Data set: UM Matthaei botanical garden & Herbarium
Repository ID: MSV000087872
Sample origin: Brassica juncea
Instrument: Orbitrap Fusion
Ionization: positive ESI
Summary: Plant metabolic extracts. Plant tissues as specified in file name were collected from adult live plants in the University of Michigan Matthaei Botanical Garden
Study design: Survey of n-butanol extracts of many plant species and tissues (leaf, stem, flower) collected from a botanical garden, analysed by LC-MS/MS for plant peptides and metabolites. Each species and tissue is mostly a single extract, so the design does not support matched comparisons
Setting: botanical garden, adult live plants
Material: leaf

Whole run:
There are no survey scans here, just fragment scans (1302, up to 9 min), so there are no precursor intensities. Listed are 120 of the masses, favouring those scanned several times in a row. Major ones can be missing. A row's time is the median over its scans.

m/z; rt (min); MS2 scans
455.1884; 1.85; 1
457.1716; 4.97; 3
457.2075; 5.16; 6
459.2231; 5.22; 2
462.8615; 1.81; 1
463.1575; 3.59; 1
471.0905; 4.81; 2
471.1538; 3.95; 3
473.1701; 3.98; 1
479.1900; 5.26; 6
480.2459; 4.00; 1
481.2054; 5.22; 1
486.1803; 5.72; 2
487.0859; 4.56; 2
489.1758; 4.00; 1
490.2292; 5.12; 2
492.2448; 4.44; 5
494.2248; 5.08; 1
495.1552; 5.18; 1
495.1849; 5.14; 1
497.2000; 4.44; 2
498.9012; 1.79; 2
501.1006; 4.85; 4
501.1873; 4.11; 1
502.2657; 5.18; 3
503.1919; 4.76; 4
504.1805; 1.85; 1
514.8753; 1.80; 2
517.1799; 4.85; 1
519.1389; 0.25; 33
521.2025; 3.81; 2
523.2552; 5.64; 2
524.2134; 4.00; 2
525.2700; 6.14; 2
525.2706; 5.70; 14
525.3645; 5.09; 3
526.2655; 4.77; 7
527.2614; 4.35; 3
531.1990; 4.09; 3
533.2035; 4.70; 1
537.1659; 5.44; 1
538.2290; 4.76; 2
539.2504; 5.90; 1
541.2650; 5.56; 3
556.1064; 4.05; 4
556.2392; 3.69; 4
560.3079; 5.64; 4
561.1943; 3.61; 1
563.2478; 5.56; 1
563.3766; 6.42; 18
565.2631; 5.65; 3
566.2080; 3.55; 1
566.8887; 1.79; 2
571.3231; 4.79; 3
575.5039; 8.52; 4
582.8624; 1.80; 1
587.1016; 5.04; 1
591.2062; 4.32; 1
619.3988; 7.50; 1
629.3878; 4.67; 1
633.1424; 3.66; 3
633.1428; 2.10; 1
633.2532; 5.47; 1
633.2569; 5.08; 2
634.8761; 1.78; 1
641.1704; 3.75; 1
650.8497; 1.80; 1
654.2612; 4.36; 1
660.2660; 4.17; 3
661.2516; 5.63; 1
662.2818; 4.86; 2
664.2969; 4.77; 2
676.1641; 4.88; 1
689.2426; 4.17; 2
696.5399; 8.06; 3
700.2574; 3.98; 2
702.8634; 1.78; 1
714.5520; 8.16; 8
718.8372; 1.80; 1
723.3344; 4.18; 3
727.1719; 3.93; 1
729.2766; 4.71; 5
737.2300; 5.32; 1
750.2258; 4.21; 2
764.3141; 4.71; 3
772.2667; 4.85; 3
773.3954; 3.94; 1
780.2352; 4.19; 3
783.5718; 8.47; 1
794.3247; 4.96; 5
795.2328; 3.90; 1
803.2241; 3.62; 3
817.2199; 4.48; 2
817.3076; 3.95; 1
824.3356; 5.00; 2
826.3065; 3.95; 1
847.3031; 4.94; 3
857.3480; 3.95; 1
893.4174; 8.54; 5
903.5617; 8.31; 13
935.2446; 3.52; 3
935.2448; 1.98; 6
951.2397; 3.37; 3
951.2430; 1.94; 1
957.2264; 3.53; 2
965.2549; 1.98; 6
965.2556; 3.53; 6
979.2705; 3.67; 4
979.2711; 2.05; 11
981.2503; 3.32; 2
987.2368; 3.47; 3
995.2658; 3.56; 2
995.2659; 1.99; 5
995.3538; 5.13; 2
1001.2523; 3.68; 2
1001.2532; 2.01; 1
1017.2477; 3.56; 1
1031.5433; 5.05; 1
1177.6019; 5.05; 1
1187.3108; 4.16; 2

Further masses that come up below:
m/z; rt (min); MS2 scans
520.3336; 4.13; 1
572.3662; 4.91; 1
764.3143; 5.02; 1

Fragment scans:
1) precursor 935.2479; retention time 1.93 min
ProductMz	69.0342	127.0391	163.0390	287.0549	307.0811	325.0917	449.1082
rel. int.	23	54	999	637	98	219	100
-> Tentatively O=C(C=Cc1ccc(O)c(O)c1)OC1C(OC2C(Oc3c(-c4ccc(O)cc4)oc4cc(OC5OC(CO)C(O)C(O)C5O)cc(O)c4c3=O)OC(CO)C(O)C2O)OC(CO)C(O)C1O or a related isomer (C42H46O24, [M+H]+).
Annotated peaks: 127.0391 = C6H7O3+; 163.0390 = C9H7O3+; 287.0549 = C15H11O6+; 307.0811 = C15H15O7+; 325.0917 = C15H17O8+; 449.1082 = C21H21O11+
Structure candidates for C42H46O24 [M+H]+, most likely first: O=C(C=Cc1ccc(O)c(O)c1)OC1C(OC2C(Oc3c(-c4ccc(O)cc4)oc4cc(OC5OC(CO)C(O)C(O)C5O)cc(O)c4c3=O)OC(CO)C(O)C2O)OC(CO)C(O)C1O (0.24); O=C(C=Cc1ccc(O)c(O)c1)OC1C(O)C(CO)OC(OC2C(Oc3c(-c4ccc(O)cc4)oc4cc(OC5OC(CO)C(O)C(O)C5O)cc(O)c4c3=O)OC(CO)C(O)C2O)C1O (0.06); O=C(C=Cc1ccc(O)c(O)c1)OCC1OC(OC2C(Oc3c(-c4ccc(O)cc4)oc4cc(OC5OC(CO)C(O)C(O)C5O)cc(O)c4c3=O)OC(CO)C(O)C2O)C(O)C(O)C1O (0.06); O=C(C=Cc1ccc(O)c(O)c1)OCC1OC(Oc2c(-c3ccc(O)cc3)oc3cc(OC4OC(CO)C(O)C(O)C4O)cc(O)c3c2=O)C(OC2OC(CO)C(O)C(O)C2O)C(O)C1O (0.06); something else (0.58)

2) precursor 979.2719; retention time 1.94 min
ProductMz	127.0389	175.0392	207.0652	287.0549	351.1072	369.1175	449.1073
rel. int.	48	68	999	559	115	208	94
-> Tentatively COc1cc(C=CC(=O)OC2C(OC3C(Oc4c(-c5ccc(O)cc5)oc5cc(OC6OC(CO)C(O)C(O)C6O)cc(O)c5c4=O)OC(CO)C(O)C3O)OC(CO)C(O)C2O)cc(OC)c1O or a related isomer (C44H50O25, [M+H]+). Likely class: Flavonoids.
Annotated peaks: 127.0389 = C6H7O3+; 175.0392 = C10H7O3+; 207.0652 = C11H11O4+; 287.0549 = C15H11O6+; 351.1072 = C17H19O8+; 369.1175 = C17H21O9+; 449.1073 = C21H21O11+
Structure candidates for C44H50O25 [M+H]+, most likely first: COc1cc(C=CC(=O)OC2C(OC3C(Oc4c(-c5ccc(O)cc5)oc5cc(OC6OC(CO)C(O)C(O)C6O)cc(O)c5c4=O)OC(CO)C(O)C3O)OC(CO)C(O)C2O)cc(OC)c1O (0.07); COc1cc(C=CC(=O)OC2C(Oc3c(-c4ccc(O)cc4)oc4cc(OC5OC(CO)C(O)C(O)C5OC5OC(CO)C(O)C(O)C5O)cc(O)c4c3=O)OC(CO)C(O)C2O)cc(OC)c1O (0.07); COc1cc(C=CC(=O)OCC2OC(OC3C(Oc4c(-c5ccc(O)cc5)oc5cc(OC6OC(CO)C(O)C(O)C6O)cc(O)c5c4=O)OC(CO)C(O)C3O)C(O)C(O)C2O)cc(OC)c1O (0.04); something else (0.82)

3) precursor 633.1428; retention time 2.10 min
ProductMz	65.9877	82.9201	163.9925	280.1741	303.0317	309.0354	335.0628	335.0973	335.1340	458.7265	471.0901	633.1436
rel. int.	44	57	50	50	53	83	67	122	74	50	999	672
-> Tentatively Luteolin-7,3'-di-O-glucoside, O=c1cc(-c2ccc(O)c(OC3OC(CO)C(O)C(O)C3O)c2)oc2cc(OC3OC(CO)C(O)C(O)C3O)cc(O)c12 or a related isomer (C27H30O16, [M+Na]+).
Annotated peaks: 303.0317 = C9H12NaO10+; 335.0628 = C12H15O11+; 335.0973 = C13H19O10+; 335.1340 = C14H23O9+; 471.0901 = C21H20NaO11+ (loss of C6H10O5); 633.1436 = C27H30NaO16+ (precursor)

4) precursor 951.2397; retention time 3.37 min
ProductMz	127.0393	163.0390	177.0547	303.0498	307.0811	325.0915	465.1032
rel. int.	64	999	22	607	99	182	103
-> Tentatively O=C(C=Cc1ccc(O)c(O)c1)OCC1OC(OC2C(Oc3c(-c4ccc(O)c(O)c4)oc4cc(OC5OC(CO)C(O)C(O)C5O)cc(O)c4c3=O)OC(CO)C(O)C2O)C(O)C(O)C1O or a related isomer (C42H46O25, [M+H]+).
Annotated peaks: 127.0393 = C6H7O3+; 163.0390 = C9H7O3+; 303.0498 = C15H11O7+; 307.0811 = C15H15O7+; 325.0915 = C15H17O8+; 465.1032 = C21H21O12+
Structure candidates for C42H46O25 [M+H]+, most likely first: O=C(C=Cc1ccc(O)c(O)c1)OCC1OC(OC2C(Oc3c(-c4ccc(O)c(O)c4)oc4cc(OC5OC(CO)C(O)C(O)C5O)cc(O)c4c3=O)OC(CO)C(O)C2O)C(O)C(O)C1O (0.13); Quercetin 3-(2-caffeoylsophoroside) 7-glucoside, O=C(C=Cc1ccc(O)c(O)c1)OC1C(OC2C(Oc3c(-c4ccc(O)c(O)c4)oc4cc(OC5OC(CO)C(O)C(O)C5O)cc(O)c4c3=O)OC(CO)C(O)C2O)OC(CO)C(O)C1O (0.08); O=C(C=Cc1ccc(O)c(O)c1)OCC1OC(Oc2c(-c3ccc(O)c(O)c3)oc3cc(OC4OC(CO)C(O)C(O)C4O)cc(O)c3c2=O)C(OC2OC(CO)C(O)C(O)C2O)C(O)C1O (in silico) (0.04); something else (0.75)

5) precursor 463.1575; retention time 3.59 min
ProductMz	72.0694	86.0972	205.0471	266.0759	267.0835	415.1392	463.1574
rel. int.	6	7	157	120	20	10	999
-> [M+Na]+ of C21H28O10; best candidate, uncertain: COc1cc(C(O)C(CO)Oc2c(OC)cc(C(O)C(O)CO)cc2OC)ccc1O.
Annotated peaks: 205.0471 = C9H10NaO4+; 266.0759 = C11H15NaO6+•; 267.0835 = C11H16NaO6+ (loss of C10H12O4); 463.1574 = C21H28NaO10+ (precursor)
Structure candidates for C21H28O10 [M+Na]+, most likely first: COc1cc(C(O)C(CO)Oc2c(OC)cc(C(O)C(O)CO)cc2OC)ccc1O (0.61); something else (0.39)

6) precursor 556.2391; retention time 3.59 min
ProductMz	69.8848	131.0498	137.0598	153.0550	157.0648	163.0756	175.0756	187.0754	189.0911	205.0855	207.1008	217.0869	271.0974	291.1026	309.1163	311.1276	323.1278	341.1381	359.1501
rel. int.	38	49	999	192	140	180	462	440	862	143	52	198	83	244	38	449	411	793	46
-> [M+NH4]+ of C26H34O12; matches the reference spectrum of COc1cc(C(O)C2COC(c3ccc(OC4OC(CO)C(O)C(O)C4O)c(OC)c3)C2CO)ccc1O. Regioisomers cannot be ruled out by MS2.
Annotated peaks: 137.0598 = C8H9O2+; 153.0550 = C8H9O3+; 157.0648 = C11H9O+; 163.0756 = C10H11O2+; 175.0756 = C11H11O2+; 187.0754 = C12H11O2+; 189.0911 = C12H13O2+; 205.0855 = C12H13O3+; 207.1008 = C12H15O3+; 217.0869 = C13H13O3+; 271.0974 = C16H15O4+; 291.1026 = C19H15O3+

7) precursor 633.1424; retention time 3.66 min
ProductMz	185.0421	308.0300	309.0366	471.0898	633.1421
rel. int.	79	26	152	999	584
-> Likely kaempferol 3,7-di-O-glucoside, O=c1c(OC2OC(CO)C(O)C(O)C2O)c(-c2ccc(O)cc2)oc2cc(OC3OC(CO)C(O)C(O)C3O)cc(O)c12 or a close isomer (C27H30O16, [M+Na]+). Likely class: Flavonoids.
Annotated peaks: 185.0421 = C6H10NaO5+; 309.0366 = C15H10NaO6+; 471.0898 = C21H20NaO11+ (loss of C6H10O5); 633.1421 = C27H30NaO16+ (precursor)
Structure candidates for C27H30O16 [M+Na]+, most likely first: kaempferol 3,7-di-O-glucoside, O=c1c(OC2OC(CO)C(O)C(O)C2O)c(-c2ccc(O)cc2)oc2cc(OC3OC(CO)C(O)C(O)C3O)cc(O)c12 (0.15); Cyanidin-3,5-di-O-glucoside, [O-]c1cc(-c2[o+]c3cc(O)cc(OC4OC(CO)C(O)C(O)C4O)c3cc2OC2OC(CO)C(O)C(O)C2O)ccc1O (0.10); something else (0.75)

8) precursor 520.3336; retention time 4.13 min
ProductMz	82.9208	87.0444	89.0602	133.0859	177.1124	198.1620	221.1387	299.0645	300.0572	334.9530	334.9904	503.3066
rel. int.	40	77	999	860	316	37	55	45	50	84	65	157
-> undecaethylene glycol, C22H46O12, [M+NH4]+, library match (level 2). SMILES OCCOCCOCCOCCOCCOCCOCCOCCOCCOCCOCCO.
Annotated peaks: 87.0444 = C4H7O2+; 89.0602 = C4H9O2+; 133.0859 = C6H13O3+; 177.1124 = C8H17O4+; 221.1387 = C10H21O5+; 503.3066 = C22H47O12+ (loss of NH3)

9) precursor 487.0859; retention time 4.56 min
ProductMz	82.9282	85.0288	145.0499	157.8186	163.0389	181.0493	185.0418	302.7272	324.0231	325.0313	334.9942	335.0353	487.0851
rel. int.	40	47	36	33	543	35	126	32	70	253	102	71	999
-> Hyperoside, O=c1c(OC2OC(CO)C(O)C(O)C2O)c(-c2ccc(O)c(O)c2)oc2cc(O)cc(O)c12 or a close isomer (C21H20O12, [M+Na]+). Likely class: Flavonoids.
Annotated peaks: 85.0288 = C4H5O2+; 145.0499 = C6H9O4+; 163.0389 = C9H7O3+; 181.0493 = C9H9O4+; 185.0418 = C6H10NaO5+; 324.0231 = C15H9NaO7+•; 325.0313 = C15H10NaO7+ (loss of C6H10O5); 487.0851 = C21H20NaO12+ (precursor)
Structure candidates for C21H20O12 [M+Na]+, most likely first: Hyperoside, O=c1c(OC2OC(CO)C(O)C(O)C2O)c(-c2ccc(O)c(O)c2)oc2cc(O)cc(O)c12 (0.29); Isoquercitroside, O=c1c(OC2OC(C(O)CO)C(O)C2O)c(-c2ccc(O)c(O)c2)oc2cc(O)cc(O)c12 (0.09); O=c1c(OC2OC(CO)C(O)C(O)C2O)c(-c2cc(O)cc(O)c2)oc2cc(O)cc(O)c12 (0.03); something else (0.59)

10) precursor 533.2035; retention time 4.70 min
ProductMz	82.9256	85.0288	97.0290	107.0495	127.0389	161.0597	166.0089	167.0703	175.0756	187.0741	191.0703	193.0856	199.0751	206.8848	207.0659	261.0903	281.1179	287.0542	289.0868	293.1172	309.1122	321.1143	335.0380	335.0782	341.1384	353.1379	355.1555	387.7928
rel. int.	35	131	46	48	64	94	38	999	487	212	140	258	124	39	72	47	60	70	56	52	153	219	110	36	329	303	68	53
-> Tentatively COc1cc(C2Oc3c(OC)cc(C=CCO)cc3C2COC2OC(CO)C(O)C(O)C2O)cc(OC)c1O or a related isomer (C27H34O12, [M+H-H2O]+).
Annotated peaks: 85.0288 = C4H5O2+; 97.0290 = C5H5O2+; 107.0495 = C7H7O+; 127.0389 = C6H7O3+; 161.0597 = C10H9O2+; 167.0703 = C9H11O3+; 175.0756 = C11H11O2+; 191.0703 = C11H11O3+; 193.0856 = C11H13O3+; 199.0751 = C13H11O2+; 207.0659 = C11H11O4+; 261.0903 = C18H13O2+; 281.1179 = C18H17O3+; 287.0542 = C15H11O6+; 289.0868 = C19H13O3+; 293.1172 = C19H17O3+; 309.1122 = C19H17O4+; 341.1384 = C20H21O5+ (loss of C7H12O6); 353.1379 = C21H21O5+ (loss of C6H12O6); 355.1555 = C21H23O5+ (loss of C6H10O6)

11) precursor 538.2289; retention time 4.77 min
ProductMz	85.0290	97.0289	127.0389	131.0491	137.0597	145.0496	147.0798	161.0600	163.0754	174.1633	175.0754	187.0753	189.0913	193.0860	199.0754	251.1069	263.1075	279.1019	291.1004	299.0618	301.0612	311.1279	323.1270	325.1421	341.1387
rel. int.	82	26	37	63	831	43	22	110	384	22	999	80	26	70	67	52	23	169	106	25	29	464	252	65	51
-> Tentatively COc1cc(C2Oc3c(OC)cc(C=CCO)cc3C2COC2OC(CO)C(O)C(O)C2O)ccc1O or a related isomer (C26H32O11, [M+NH4]+).
Annotated peaks: 85.0290 = C4H5O2+; 131.0491 = C9H7O+; 137.0597 = C8H9O2+; 145.0496 = C6H9O4+; 161.0600 = C10H9O2+; 163.0754 = C10H11O2+; 175.0754 = C11H11O2+; 187.0753 = C12H11O2+; 193.0860 = C11H13O3+; 199.0754 = C13H11O2+; 251.1069 = C17H15O2+; 279.1019 = C18H15O3+; 291.1004 = C19H15O3+; 311.1279 = C19H19O4+; 325.1421 = C20H21O4+; 341.1387 = C20H21O5+ (loss of C6H15NO6)

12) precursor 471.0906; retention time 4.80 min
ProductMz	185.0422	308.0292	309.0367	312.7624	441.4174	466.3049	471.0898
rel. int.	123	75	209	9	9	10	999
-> Likely Kaempferol-3-O-glucoside, O=c1c(OC2OC(CO)C(O)C(O)C2O)c(-c2ccc(O)cc2)oc2cc(O)cc(O)c12 or a close isomer (C21H20O11, [M+Na]+).
Annotated peaks: 185.0422 = C6H10NaO5+; 308.0292 = C15H9NaO6+•; 309.0367 = C15H10NaO6+ (loss of C6H10O5); 471.0898 = C21H20NaO11+ (precursor)

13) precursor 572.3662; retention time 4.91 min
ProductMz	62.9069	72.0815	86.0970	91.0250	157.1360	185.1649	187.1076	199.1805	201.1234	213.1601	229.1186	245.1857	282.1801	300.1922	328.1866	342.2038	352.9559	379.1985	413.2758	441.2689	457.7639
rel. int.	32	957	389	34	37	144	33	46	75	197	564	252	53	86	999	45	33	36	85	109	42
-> Tentatively CCC(C)C(N)C(=O)NC(C(=O)NC(CC(=O)O)C(=O)NC(C(=O)NC(C(=O)O)C(C)CC)C(C)CC)C(C)C or a related isomer (C27H49N5O8, [M+H]+). Likely class: Carboxylic acids and derivatives.
Annotated peaks: 72.0815 = C4H10N+; 86.0970 = C5H12N+; 185.1649 = C10H21N2O+; 199.1805 = C11H23N2O+; 201.1234 = C9H17N2O3+; 213.1601 = C11H21N2O2+; 229.1186 = C10H17N2O4+; 245.1857 = C12H25N2O3+; 282.1801 = C14H24N3O3+; 300.1922 = C14H26N3O4+; 328.1866 = C15H26N3O5+; 342.2038 = C16H28N3O5+; 413.2758 = C20H37N4O5+ (loss of C7H13NO3); 441.2689 = C21H37N4O6+ (loss of C6H13NO2)

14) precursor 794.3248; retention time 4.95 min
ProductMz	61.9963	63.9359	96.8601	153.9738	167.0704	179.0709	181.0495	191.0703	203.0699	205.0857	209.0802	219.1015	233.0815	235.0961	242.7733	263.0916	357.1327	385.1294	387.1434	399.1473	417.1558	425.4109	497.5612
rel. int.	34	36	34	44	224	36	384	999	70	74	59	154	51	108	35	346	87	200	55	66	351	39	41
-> Likely formula C38H48O17 ([M+NH4]+, ion C38H52NO17+). Likely class: Lignan glycosides.
Annotated peaks: 167.0704 = C9H11O3+; 181.0495 = C9H9O4+; 191.0703 = C11H11O3+; 203.0699 = C12H11O3+; 205.0857 = C12H13O3+; 209.0802 = C11H13O4+; 219.1015 = C13H15O3+; 233.0815 = C13H13O4+; 235.0961 = C13H15O4+; 263.0916 = C14H15O5+; 357.1327 = C20H21O6+; 385.1294 = C21H21O7+; 387.1434 = C21H23O7+; 417.1558 = C22H25O8+

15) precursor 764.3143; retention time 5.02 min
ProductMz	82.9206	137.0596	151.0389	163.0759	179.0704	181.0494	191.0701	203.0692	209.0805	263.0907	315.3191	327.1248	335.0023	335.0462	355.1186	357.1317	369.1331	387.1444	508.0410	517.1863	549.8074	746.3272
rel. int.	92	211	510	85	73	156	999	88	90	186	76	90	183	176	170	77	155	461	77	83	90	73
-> Tentatively COc1cc(C2OC(c3cc(OC)c(OC(CO)C(O)c4ccc(OC5OC(CO)C(O)C(O)C5O)c(OC)c4)c(OC)c3)C3COCC23)ccc1O or a related isomer (C37H46O16, [M+NH4]+).
Annotated peaks: 137.0596 = C8H9O2+; 151.0389 = C8H7O3+; 163.0759 = C10H11O2+; 179.0704 = C10H11O3+; 181.0494 = C9H9O4+; 191.0701 = C11H11O3+; 209.0805 = C11H13O4+; 263.0907 = C14H15O5+; 335.0462 = C8H15O14+; 355.1186 = C20H19O6+; 369.1331 = C21H21O6+; 387.1444 = C21H23O7+

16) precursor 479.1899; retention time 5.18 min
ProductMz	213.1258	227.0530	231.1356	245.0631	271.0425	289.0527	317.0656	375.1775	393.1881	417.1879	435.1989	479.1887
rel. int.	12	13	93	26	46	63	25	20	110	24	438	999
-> Likely formula C22H32O10 ([M+Na]+, ion C22H32NaO10+).
Annotated peaks: 231.1356 = C13H20NaO2+; 245.0631 = C8H14NaO7+; 271.0425 = C9H12NaO8+; 289.0527 = C9H14NaO9+ (loss of C13H18O); 375.1775 = C19H28NaO6+ (loss of C3H4O4); 393.1881 = C19H30NaO7+ (loss of C3H2O3); 417.1879 = C21H30NaO7+ (loss of CH2O3); 435.1989 = C21H32NaO8+ (loss of CO2); 479.1887 = C22H32NaO10+ (precursor)
Structure candidates for C22H32O10 [M+Na]+, most likely first: CC1=CC(=O)CC(C)(C)C1C=CC(C)OC1OC(COC(=O)CC(=O)O)C(O)C(O)C1O (in silico) (0.16); something else (0.84)

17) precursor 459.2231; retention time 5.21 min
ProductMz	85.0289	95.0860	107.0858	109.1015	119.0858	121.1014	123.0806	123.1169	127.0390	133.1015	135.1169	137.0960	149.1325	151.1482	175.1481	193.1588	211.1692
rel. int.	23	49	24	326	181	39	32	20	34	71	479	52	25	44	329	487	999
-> Tentatively CC1=CC(=O)CC(C)(C)C1CCC(C)OC1OC(COC(=O)CC(=O)O)C(O)C(O)C1O or a related isomer (C22H34O10, [M+H]+).
Annotated peaks: 95.0860 = C7H11+; 109.1015 = C8H13+; 119.0858 = C9H11+; 133.1015 = C10H13+; 135.1169 = C10H15+; 137.0960 = C9H13O+; 151.1482 = C11H19+; 175.1481 = C13H19+; 193.1588 = C13H21O+; 211.1692 = C13H23O2+

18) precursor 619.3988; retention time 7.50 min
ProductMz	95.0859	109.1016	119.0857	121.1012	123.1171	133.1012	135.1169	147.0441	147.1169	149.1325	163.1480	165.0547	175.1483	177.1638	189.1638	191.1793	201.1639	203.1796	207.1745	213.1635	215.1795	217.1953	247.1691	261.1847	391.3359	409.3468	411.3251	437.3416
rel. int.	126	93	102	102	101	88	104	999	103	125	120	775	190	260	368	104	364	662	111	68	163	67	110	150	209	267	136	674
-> Tentatively 3-O-cis-Coumaroylmaslinic acid, CC1(C)CCC2(C(=O)O)CCC3(C)C(=CCC4C5(C)CC(O)C(OC(=O)C=Cc6ccc(O)cc6)C(C)(C)C5CCC43C)C2C1 or a related isomer (C39H54O6, [M+H]+).
Annotated peaks: 95.0859 = C7H11+; 109.1016 = C8H13+; 119.0857 = C9H11+; 121.1012 = C9H13+; 123.1171 = C9H15+; 133.1012 = C10H13+; 135.1169 = C10H15+; 147.0441 = C9H7O2+; 147.1169 = C11H15+; 149.1325 = C11H17+; 163.1480 = C12H19+; 165.0547 = C9H9O3+; 175.1483 = C13H19+; 177.1638 = C13H21+; 189.1638 = C14H21+; 191.1793 = C14H23+; 201.1639 = C15H21+; 203.1796 = C15H23+; 207.1745 = C14H23O+; 213.1635 = C16H21+; 215.1795 = C16H23+; 217.1953 = C16H25+; 247.1691 = C16H23O2+; 261.1847 = C17H25O2+; 391.3359 = C29H43+; 409.3468 = C29H45O+; 411.3251 = C28H43O2+; 437.3416 = C30H45O2+ (loss of C9H10O4)
Structure candidates for C39H54O6 [M+H]+, most likely first: 3-O-cis-Coumaroylmaslinic acid, CC1(C)CCC2(C(=O)O)CCC3(C)C(=CCC4C5(C)CC(O)C(OC(=O)C=Cc6ccc(O)cc6)C(C)(C)C5CCC43C)C2C1 (0.15); CC1CCC2(C(=O)O)CCC3(C)C(=CCC4C5(C)CC(O)C(OC(=O)C=Cc6ccc(O)cc6)C(C)(C)C5CCC43C)C2C1C (0.09); something else (0.76)

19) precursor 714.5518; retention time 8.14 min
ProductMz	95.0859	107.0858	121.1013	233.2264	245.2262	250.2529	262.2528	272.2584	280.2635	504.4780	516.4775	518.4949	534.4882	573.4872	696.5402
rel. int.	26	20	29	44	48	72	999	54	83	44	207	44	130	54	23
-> Tentatively the lipid HexCer 34:2;O3 (C40H75NO9, [M+H]+).
Annotated peaks: 233.2264 = C17H29+; 245.2262 = C18H29+; 250.2529 = C17H32N+; 262.2528 = C18H32N+; 272.2584 = C16H34NO2+; 280.2635 = C18H34NO+; 504.4780 = C33H62NO2+; 516.4775 = C34H62NO2+ (loss of C6H14O7); 518.4949 = C34H64NO2+ (loss of C6H12O7); 534.4882 = C34H64NO3+ (loss of C6H12O6); 573.4872 = C37H65O4+

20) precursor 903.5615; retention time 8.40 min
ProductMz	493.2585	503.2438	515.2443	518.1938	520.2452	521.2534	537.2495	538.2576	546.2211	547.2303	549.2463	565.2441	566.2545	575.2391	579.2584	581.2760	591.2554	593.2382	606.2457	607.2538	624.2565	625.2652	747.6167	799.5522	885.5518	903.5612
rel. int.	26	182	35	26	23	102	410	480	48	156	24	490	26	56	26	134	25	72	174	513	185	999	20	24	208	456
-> Tentatively C=Cc1c(C)c2cc3nc(c4c5nc(cc6[nH]c(cc1[nH]2)c(C)c6CC)C(C)=C5C(=O)OC4(O)C(=O)OC)C(CCC(=O)OCC=C(C)CCCC(C)CCCC(C)CCCC(C)C)C3C or a related isomer (C55H74N4O7, [M+H]+).
Annotated peaks: 537.2495 = C32H33N4O4+; 546.2211 = C30H32N3O7+; 547.2303 = C30H33N3O7+•; 565.2441 = C33H33N4O5+; 581.2760 = C34H37N4O5+; 593.2382 = C34H33N4O6+; 606.2457 = C35H34N4O6+•; 607.2538 = C35H35N4O6+; 624.2565 = C35H36N4O7+•; 625.2652 = C35H37N4O7+; 885.5518 = C55H73N4O6+ (loss of H2O); 903.5612 = C55H75N4O7+ (precursor)

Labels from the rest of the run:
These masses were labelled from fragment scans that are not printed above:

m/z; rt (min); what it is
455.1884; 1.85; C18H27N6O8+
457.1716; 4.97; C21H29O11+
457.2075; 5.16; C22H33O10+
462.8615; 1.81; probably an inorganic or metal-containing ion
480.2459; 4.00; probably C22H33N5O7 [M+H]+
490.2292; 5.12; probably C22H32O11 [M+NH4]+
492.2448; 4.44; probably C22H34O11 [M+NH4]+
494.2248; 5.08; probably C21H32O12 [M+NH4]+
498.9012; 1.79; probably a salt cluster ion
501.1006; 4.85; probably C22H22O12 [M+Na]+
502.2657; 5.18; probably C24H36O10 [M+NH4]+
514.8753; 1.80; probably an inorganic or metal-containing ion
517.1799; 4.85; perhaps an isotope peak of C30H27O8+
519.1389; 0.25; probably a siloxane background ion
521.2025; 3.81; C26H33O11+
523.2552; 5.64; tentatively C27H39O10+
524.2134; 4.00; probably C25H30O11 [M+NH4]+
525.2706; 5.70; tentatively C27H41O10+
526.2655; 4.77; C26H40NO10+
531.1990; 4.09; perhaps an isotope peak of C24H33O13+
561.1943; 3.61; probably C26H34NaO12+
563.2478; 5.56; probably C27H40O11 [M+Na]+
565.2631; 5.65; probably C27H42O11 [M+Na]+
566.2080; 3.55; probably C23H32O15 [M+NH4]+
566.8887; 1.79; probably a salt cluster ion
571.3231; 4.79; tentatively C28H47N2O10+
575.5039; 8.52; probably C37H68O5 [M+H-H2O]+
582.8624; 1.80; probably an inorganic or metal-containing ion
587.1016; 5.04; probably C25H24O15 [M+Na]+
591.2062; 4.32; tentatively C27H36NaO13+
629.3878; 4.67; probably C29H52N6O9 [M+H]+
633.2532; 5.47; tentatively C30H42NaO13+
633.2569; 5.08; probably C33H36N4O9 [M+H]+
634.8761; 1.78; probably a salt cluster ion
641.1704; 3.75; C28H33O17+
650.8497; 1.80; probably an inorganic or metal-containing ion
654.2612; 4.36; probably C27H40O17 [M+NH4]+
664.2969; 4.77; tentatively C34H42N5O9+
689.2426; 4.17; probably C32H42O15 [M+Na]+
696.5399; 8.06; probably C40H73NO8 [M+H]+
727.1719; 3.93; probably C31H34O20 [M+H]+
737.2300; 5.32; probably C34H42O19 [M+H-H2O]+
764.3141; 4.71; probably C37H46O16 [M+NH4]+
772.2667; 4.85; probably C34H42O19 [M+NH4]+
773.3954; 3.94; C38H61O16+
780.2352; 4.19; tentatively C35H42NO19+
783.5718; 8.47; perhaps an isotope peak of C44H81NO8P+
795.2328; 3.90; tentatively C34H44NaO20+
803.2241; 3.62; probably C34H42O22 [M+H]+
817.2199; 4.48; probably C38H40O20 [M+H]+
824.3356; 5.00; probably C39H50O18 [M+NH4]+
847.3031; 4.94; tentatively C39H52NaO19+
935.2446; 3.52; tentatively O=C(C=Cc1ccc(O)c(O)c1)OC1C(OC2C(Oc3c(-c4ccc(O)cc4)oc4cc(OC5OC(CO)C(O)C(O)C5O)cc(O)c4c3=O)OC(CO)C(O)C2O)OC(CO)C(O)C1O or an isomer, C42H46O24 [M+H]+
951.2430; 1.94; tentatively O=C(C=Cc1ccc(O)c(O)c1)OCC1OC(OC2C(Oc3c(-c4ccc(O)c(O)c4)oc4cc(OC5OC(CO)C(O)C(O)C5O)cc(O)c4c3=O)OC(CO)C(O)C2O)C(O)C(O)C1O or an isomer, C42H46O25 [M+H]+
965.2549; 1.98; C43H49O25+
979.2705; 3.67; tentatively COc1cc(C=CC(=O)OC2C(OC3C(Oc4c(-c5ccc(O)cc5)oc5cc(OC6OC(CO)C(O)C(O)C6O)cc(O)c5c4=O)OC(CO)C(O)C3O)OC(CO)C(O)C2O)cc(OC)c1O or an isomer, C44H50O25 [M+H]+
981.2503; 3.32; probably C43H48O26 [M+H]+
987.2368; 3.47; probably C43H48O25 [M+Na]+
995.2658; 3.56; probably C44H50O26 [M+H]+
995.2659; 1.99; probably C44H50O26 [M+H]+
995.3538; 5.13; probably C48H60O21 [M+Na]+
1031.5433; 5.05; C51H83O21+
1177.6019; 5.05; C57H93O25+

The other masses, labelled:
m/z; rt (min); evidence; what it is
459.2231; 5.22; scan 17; tentatively CC1=CC(=O)CC(C)(C)C1CCC(C)OC1OC(COC(=O)CC(=O)O)C(O)C(O)C1O or an isomer, C22H34O10 [M+H]+
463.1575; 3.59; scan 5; tentatively COc1cc(C(O)C(CO)Oc2c(OC)cc(C(O)C(O)CO)cc2OC)ccc1O, C21H28O10 [M+Na]+
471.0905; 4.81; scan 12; likely Kaempferol-3-O-glucoside or an isomer, C21H20O11 [M+Na]+
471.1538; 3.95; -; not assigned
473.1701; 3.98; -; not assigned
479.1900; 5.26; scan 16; probably C22H32O10 [M+Na]+
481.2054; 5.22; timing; probably [M+Na]+ of the molecule that gives 459.2231 (C22H34O10)
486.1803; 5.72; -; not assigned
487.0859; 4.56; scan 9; Hyperoside or an isomer, C21H20O12 [M+Na]+
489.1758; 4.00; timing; probably [M+H-H2O]+ of the molecule that gives 524.2134 (C25H30O11)
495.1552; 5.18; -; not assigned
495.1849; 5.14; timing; probably [M+Na]+ of the molecule that gives 490.2292 (C22H32O11)
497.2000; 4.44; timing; probably [M+Na]+ of the molecule that gives 492.2448 (C22H34O11)
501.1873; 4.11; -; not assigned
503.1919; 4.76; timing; probably [M+H-H2O]+ of the molecule that gives 538.2290 (C26H32O11)
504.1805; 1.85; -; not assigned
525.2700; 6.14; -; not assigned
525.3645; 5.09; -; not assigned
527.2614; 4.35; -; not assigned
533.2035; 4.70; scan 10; tentatively COc1cc(C2Oc3c(OC)cc(C=CCO)cc3C2COC2OC(CO)C(O)C(O)C2O)cc(OC)c1O or an isomer, C27H34O12 [M+H-H2O]+
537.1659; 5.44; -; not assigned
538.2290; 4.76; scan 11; tentatively COc1cc(C2Oc3c(OC)cc(C=CCO)cc3C2COC2OC(CO)C(O)C(O)C2O)ccc1O or an isomer, C26H32O11 [M+NH4]+
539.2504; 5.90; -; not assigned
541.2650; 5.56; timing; probably [M+H]+ of the molecule that gives 563.2478 (C27H40O11)
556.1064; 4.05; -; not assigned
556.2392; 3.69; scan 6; putatively COc1cc(C(O)C2COC(c3ccc(OC4OC(CO)C(O)C(O)C4O)c(OC)c3)C2CO)ccc1O or an isomer, C26H34O12 [M+NH4]+
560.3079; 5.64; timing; probably [M+NH4]+ of the molecule that gives 565.2631 (C27H42O11)
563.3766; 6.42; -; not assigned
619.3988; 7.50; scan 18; tentatively 3-O-cis-Coumaroylmaslinic acid or an isomer, C39H54O6 [M+H]+
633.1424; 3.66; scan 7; likely kaempferol 3,7-di-O-glucoside or an isomer, C27H30O16 [M+Na]+
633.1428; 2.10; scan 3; tentatively Luteolin-7,3'-di-O-glucoside or an isomer, C27H30O16 [M+Na]+
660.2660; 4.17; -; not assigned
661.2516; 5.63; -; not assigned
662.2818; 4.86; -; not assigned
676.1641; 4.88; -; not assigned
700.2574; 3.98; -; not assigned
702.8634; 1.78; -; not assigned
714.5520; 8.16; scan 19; tentatively HexCer 34:2;O3, C40H75NO9 [M+H]+
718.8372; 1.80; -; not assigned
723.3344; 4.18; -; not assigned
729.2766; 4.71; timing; probably [M+H-H2O]+ of the molecule that gives 764.3141 (C37H46O16)
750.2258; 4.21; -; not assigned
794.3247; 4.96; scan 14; probably C38H48O17 [M+NH4]+
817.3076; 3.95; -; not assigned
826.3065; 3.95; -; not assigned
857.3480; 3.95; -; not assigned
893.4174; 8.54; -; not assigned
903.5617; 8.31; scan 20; tentatively C=Cc1c(C)c2cc3nc(c4c5nc(cc6[nH]c(cc1[nH]2)c(C)c6CC)C(C)=C5C(=O)OC4(O)C(=O)OC)C(CCC(=O)OCC=C(C)CCCC(C)CCCC(C)CCCC(C)C)C3C or an isomer, C55H74N4O7 [M+H]+
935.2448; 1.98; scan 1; tentatively O=C(C=Cc1ccc(O)c(O)c1)OC1C(OC2C(Oc3c(-c4ccc(O)cc4)oc4cc(OC5OC(CO)C(O)C(O)C5O)cc(O)c4c3=O)OC(CO)C(O)C2O)OC(CO)C(O)C1O or an isomer, C42H46O24 [M+H]+
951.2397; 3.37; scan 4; tentatively O=C(C=Cc1ccc(O)c(O)c1)OCC1OC(OC2C(Oc3c(-c4ccc(O)c(O)c4)oc4cc(OC5OC(CO)C(O)C(O)C5O)cc(O)c4c3=O)OC(CO)C(O)C2O)C(O)C(O)C1O or an isomer, C42H46O25 [M+H]+
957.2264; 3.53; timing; probably [M+Na]+ of the molecule that gives 935.2446 (C42H46O24)
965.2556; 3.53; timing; probably [M+H]+ of the molecule that gives 987.2368 (C43H48O25)
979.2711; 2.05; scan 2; tentatively COc1cc(C=CC(=O)OC2C(OC3C(Oc4c(-c5ccc(O)cc5)oc5cc(OC6OC(CO)C(O)C(O)C6O)cc(O)c5c4=O)OC(CO)C(O)C3O)OC(CO)C(O)C2O)cc(OC)c1O or an isomer, C44H50O25 [M+H]+
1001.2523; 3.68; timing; probably [M+Na]+ of the molecule that gives 979.2705 (C44H50O25)
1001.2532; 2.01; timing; probably [M+Na]+ of the molecule that gives 979.2711 (C44H50O25)
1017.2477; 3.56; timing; probably [M+Na]+ of the molecule that gives 995.2658 (C44H50O26)
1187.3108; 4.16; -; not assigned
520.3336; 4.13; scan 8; putatively undecaethylene glycol, C22H46O12 [M+NH4]+, usually a lab contaminant
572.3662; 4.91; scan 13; tentatively CCC(C)C(N)C(=O)NC(C(=O)NC(CC(=O)O)C(=O)NC(C(=O)NC(C(=O)O)C(C)CC)C(C)CC)C(C)C or an isomer, C27H49N5O8 [M+H]+
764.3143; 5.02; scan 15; tentatively COc1cc(C2OC(c3cc(OC)c(OC(CO)C(O)c4ccc(OC5OC(CO)C(O)C(O)C5O)c(OC)c4)c(OC)c3)C3COCC23)ccc1O or an isomer, C37H46O16 [M+NH4]+

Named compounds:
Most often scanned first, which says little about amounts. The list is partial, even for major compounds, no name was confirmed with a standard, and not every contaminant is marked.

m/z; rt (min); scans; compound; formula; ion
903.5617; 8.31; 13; tentatively C=Cc1c(C)c2cc3nc(c4c5nc(cc6[nH]c(cc1[nH]2)c(C)c6CC)C(C)=C5C(=O)OC4(O)C(=O)OC)C(CCC(=O)OCC=C(C)CCCC(C)CCCC(C)CCCC(C)C)C3C or an isomer; C55H74N4O7; [M+H]+
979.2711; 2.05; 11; tentatively COc1cc(C=CC(=O)OC2C(OC3C(Oc4c(-c5ccc(O)cc5)oc5cc(OC6OC(CO)C(O)C(O)C6O)cc(O)c5c4=O)OC(CO)C(O)C3O)OC(CO)C(O)C2O)cc(OC)c1O or an isomer; C44H50O25; [M+H]+
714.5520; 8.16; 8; tentatively HexCer 34:2;O3; C40H75NO9; [M+H]+
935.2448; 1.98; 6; tentatively O=C(C=Cc1ccc(O)c(O)c1)OC1C(OC2C(Oc3c(-c4ccc(O)cc4)oc4cc(OC5OC(CO)C(O)C(O)C5O)cc(O)c4c3=O)OC(CO)C(O)C2O)OC(CO)C(O)C1O or an isomer; C42H46O24; [M+H]+
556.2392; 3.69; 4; putatively COc1cc(C(O)C2COC(c3ccc(OC4OC(CO)C(O)C(O)C4O)c(OC)c3)C2CO)ccc1O or an isomer; C26H34O12; [M+NH4]+
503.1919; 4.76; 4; tentatively COc1cc(C2Oc3c(OC)cc(C=CCO)cc3C2COC2OC(CO)C(O)C(O)C2O)ccc1O or an isomer; C26H32O11; probably [M+H-H2O]+
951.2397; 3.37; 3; tentatively O=C(C=Cc1ccc(O)c(O)c1)OCC1OC(OC2C(Oc3c(-c4ccc(O)c(O)c4)oc4cc(OC5OC(CO)C(O)C(O)C5O)cc(O)c4c3=O)OC(CO)C(O)C2O)C(O)C(O)C1O or an isomer; C42H46O25; [M+H]+
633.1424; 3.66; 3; likely kaempferol 3,7-di-O-glucoside or an isomer; C27H30O16; [M+Na]+
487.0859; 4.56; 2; Hyperoside or an isomer; C21H20O12; [M+Na]+
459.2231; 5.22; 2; tentatively CC1=CC(=O)CC(C)(C)C1CCC(C)OC1OC(COC(=O)CC(=O)O)C(O)C(O)C1O or an isomer; C22H34O10; [M+H]+
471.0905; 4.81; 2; likely Kaempferol-3-O-glucoside or an isomer; C21H20O11; [M+Na]+
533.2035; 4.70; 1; tentatively COc1cc(C2Oc3c(OC)cc(C=CCO)cc3C2COC2OC(CO)C(O)C(O)C2O)cc(OC)c1O or an isomer; C27H34O12; [M+H-H2O]+
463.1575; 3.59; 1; tentatively COc1cc(C(O)C(CO)Oc2c(OC)cc(C(O)C(O)CO)cc2OC)ccc1O; C21H28O10; [M+Na]+
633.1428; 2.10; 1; tentatively Luteolin-7,3'-di-O-glucoside or an isomer; C27H30O16; [M+Na]+
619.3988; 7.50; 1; tentatively 3-O-cis-Coumaroylmaslinic acid or an isomer; C39H54O6; [M+H]+
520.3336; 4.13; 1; putatively undecaethylene glycol, usually a lab contaminant; C22H46O12; [M+NH4]+
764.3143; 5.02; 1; tentatively COc1cc(C2OC(c3cc(OC)c(OC(CO)C(O)c4ccc(OC5OC(CO)C(O)C(O)C5O)c(OC)c4)c(OC)c3)C3COCC23)ccc1O or an isomer; C37H46O16; [M+NH4]+
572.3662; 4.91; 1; tentatively CCC(C)C(N)C(=O)NC(C(=O)NC(CC(=O)O)C(=O)NC(C(=O)NC(C(=O)O)C(C)CC)C(C)CC)C(C)C or an isomer; C27H49N5O8; [M+H]+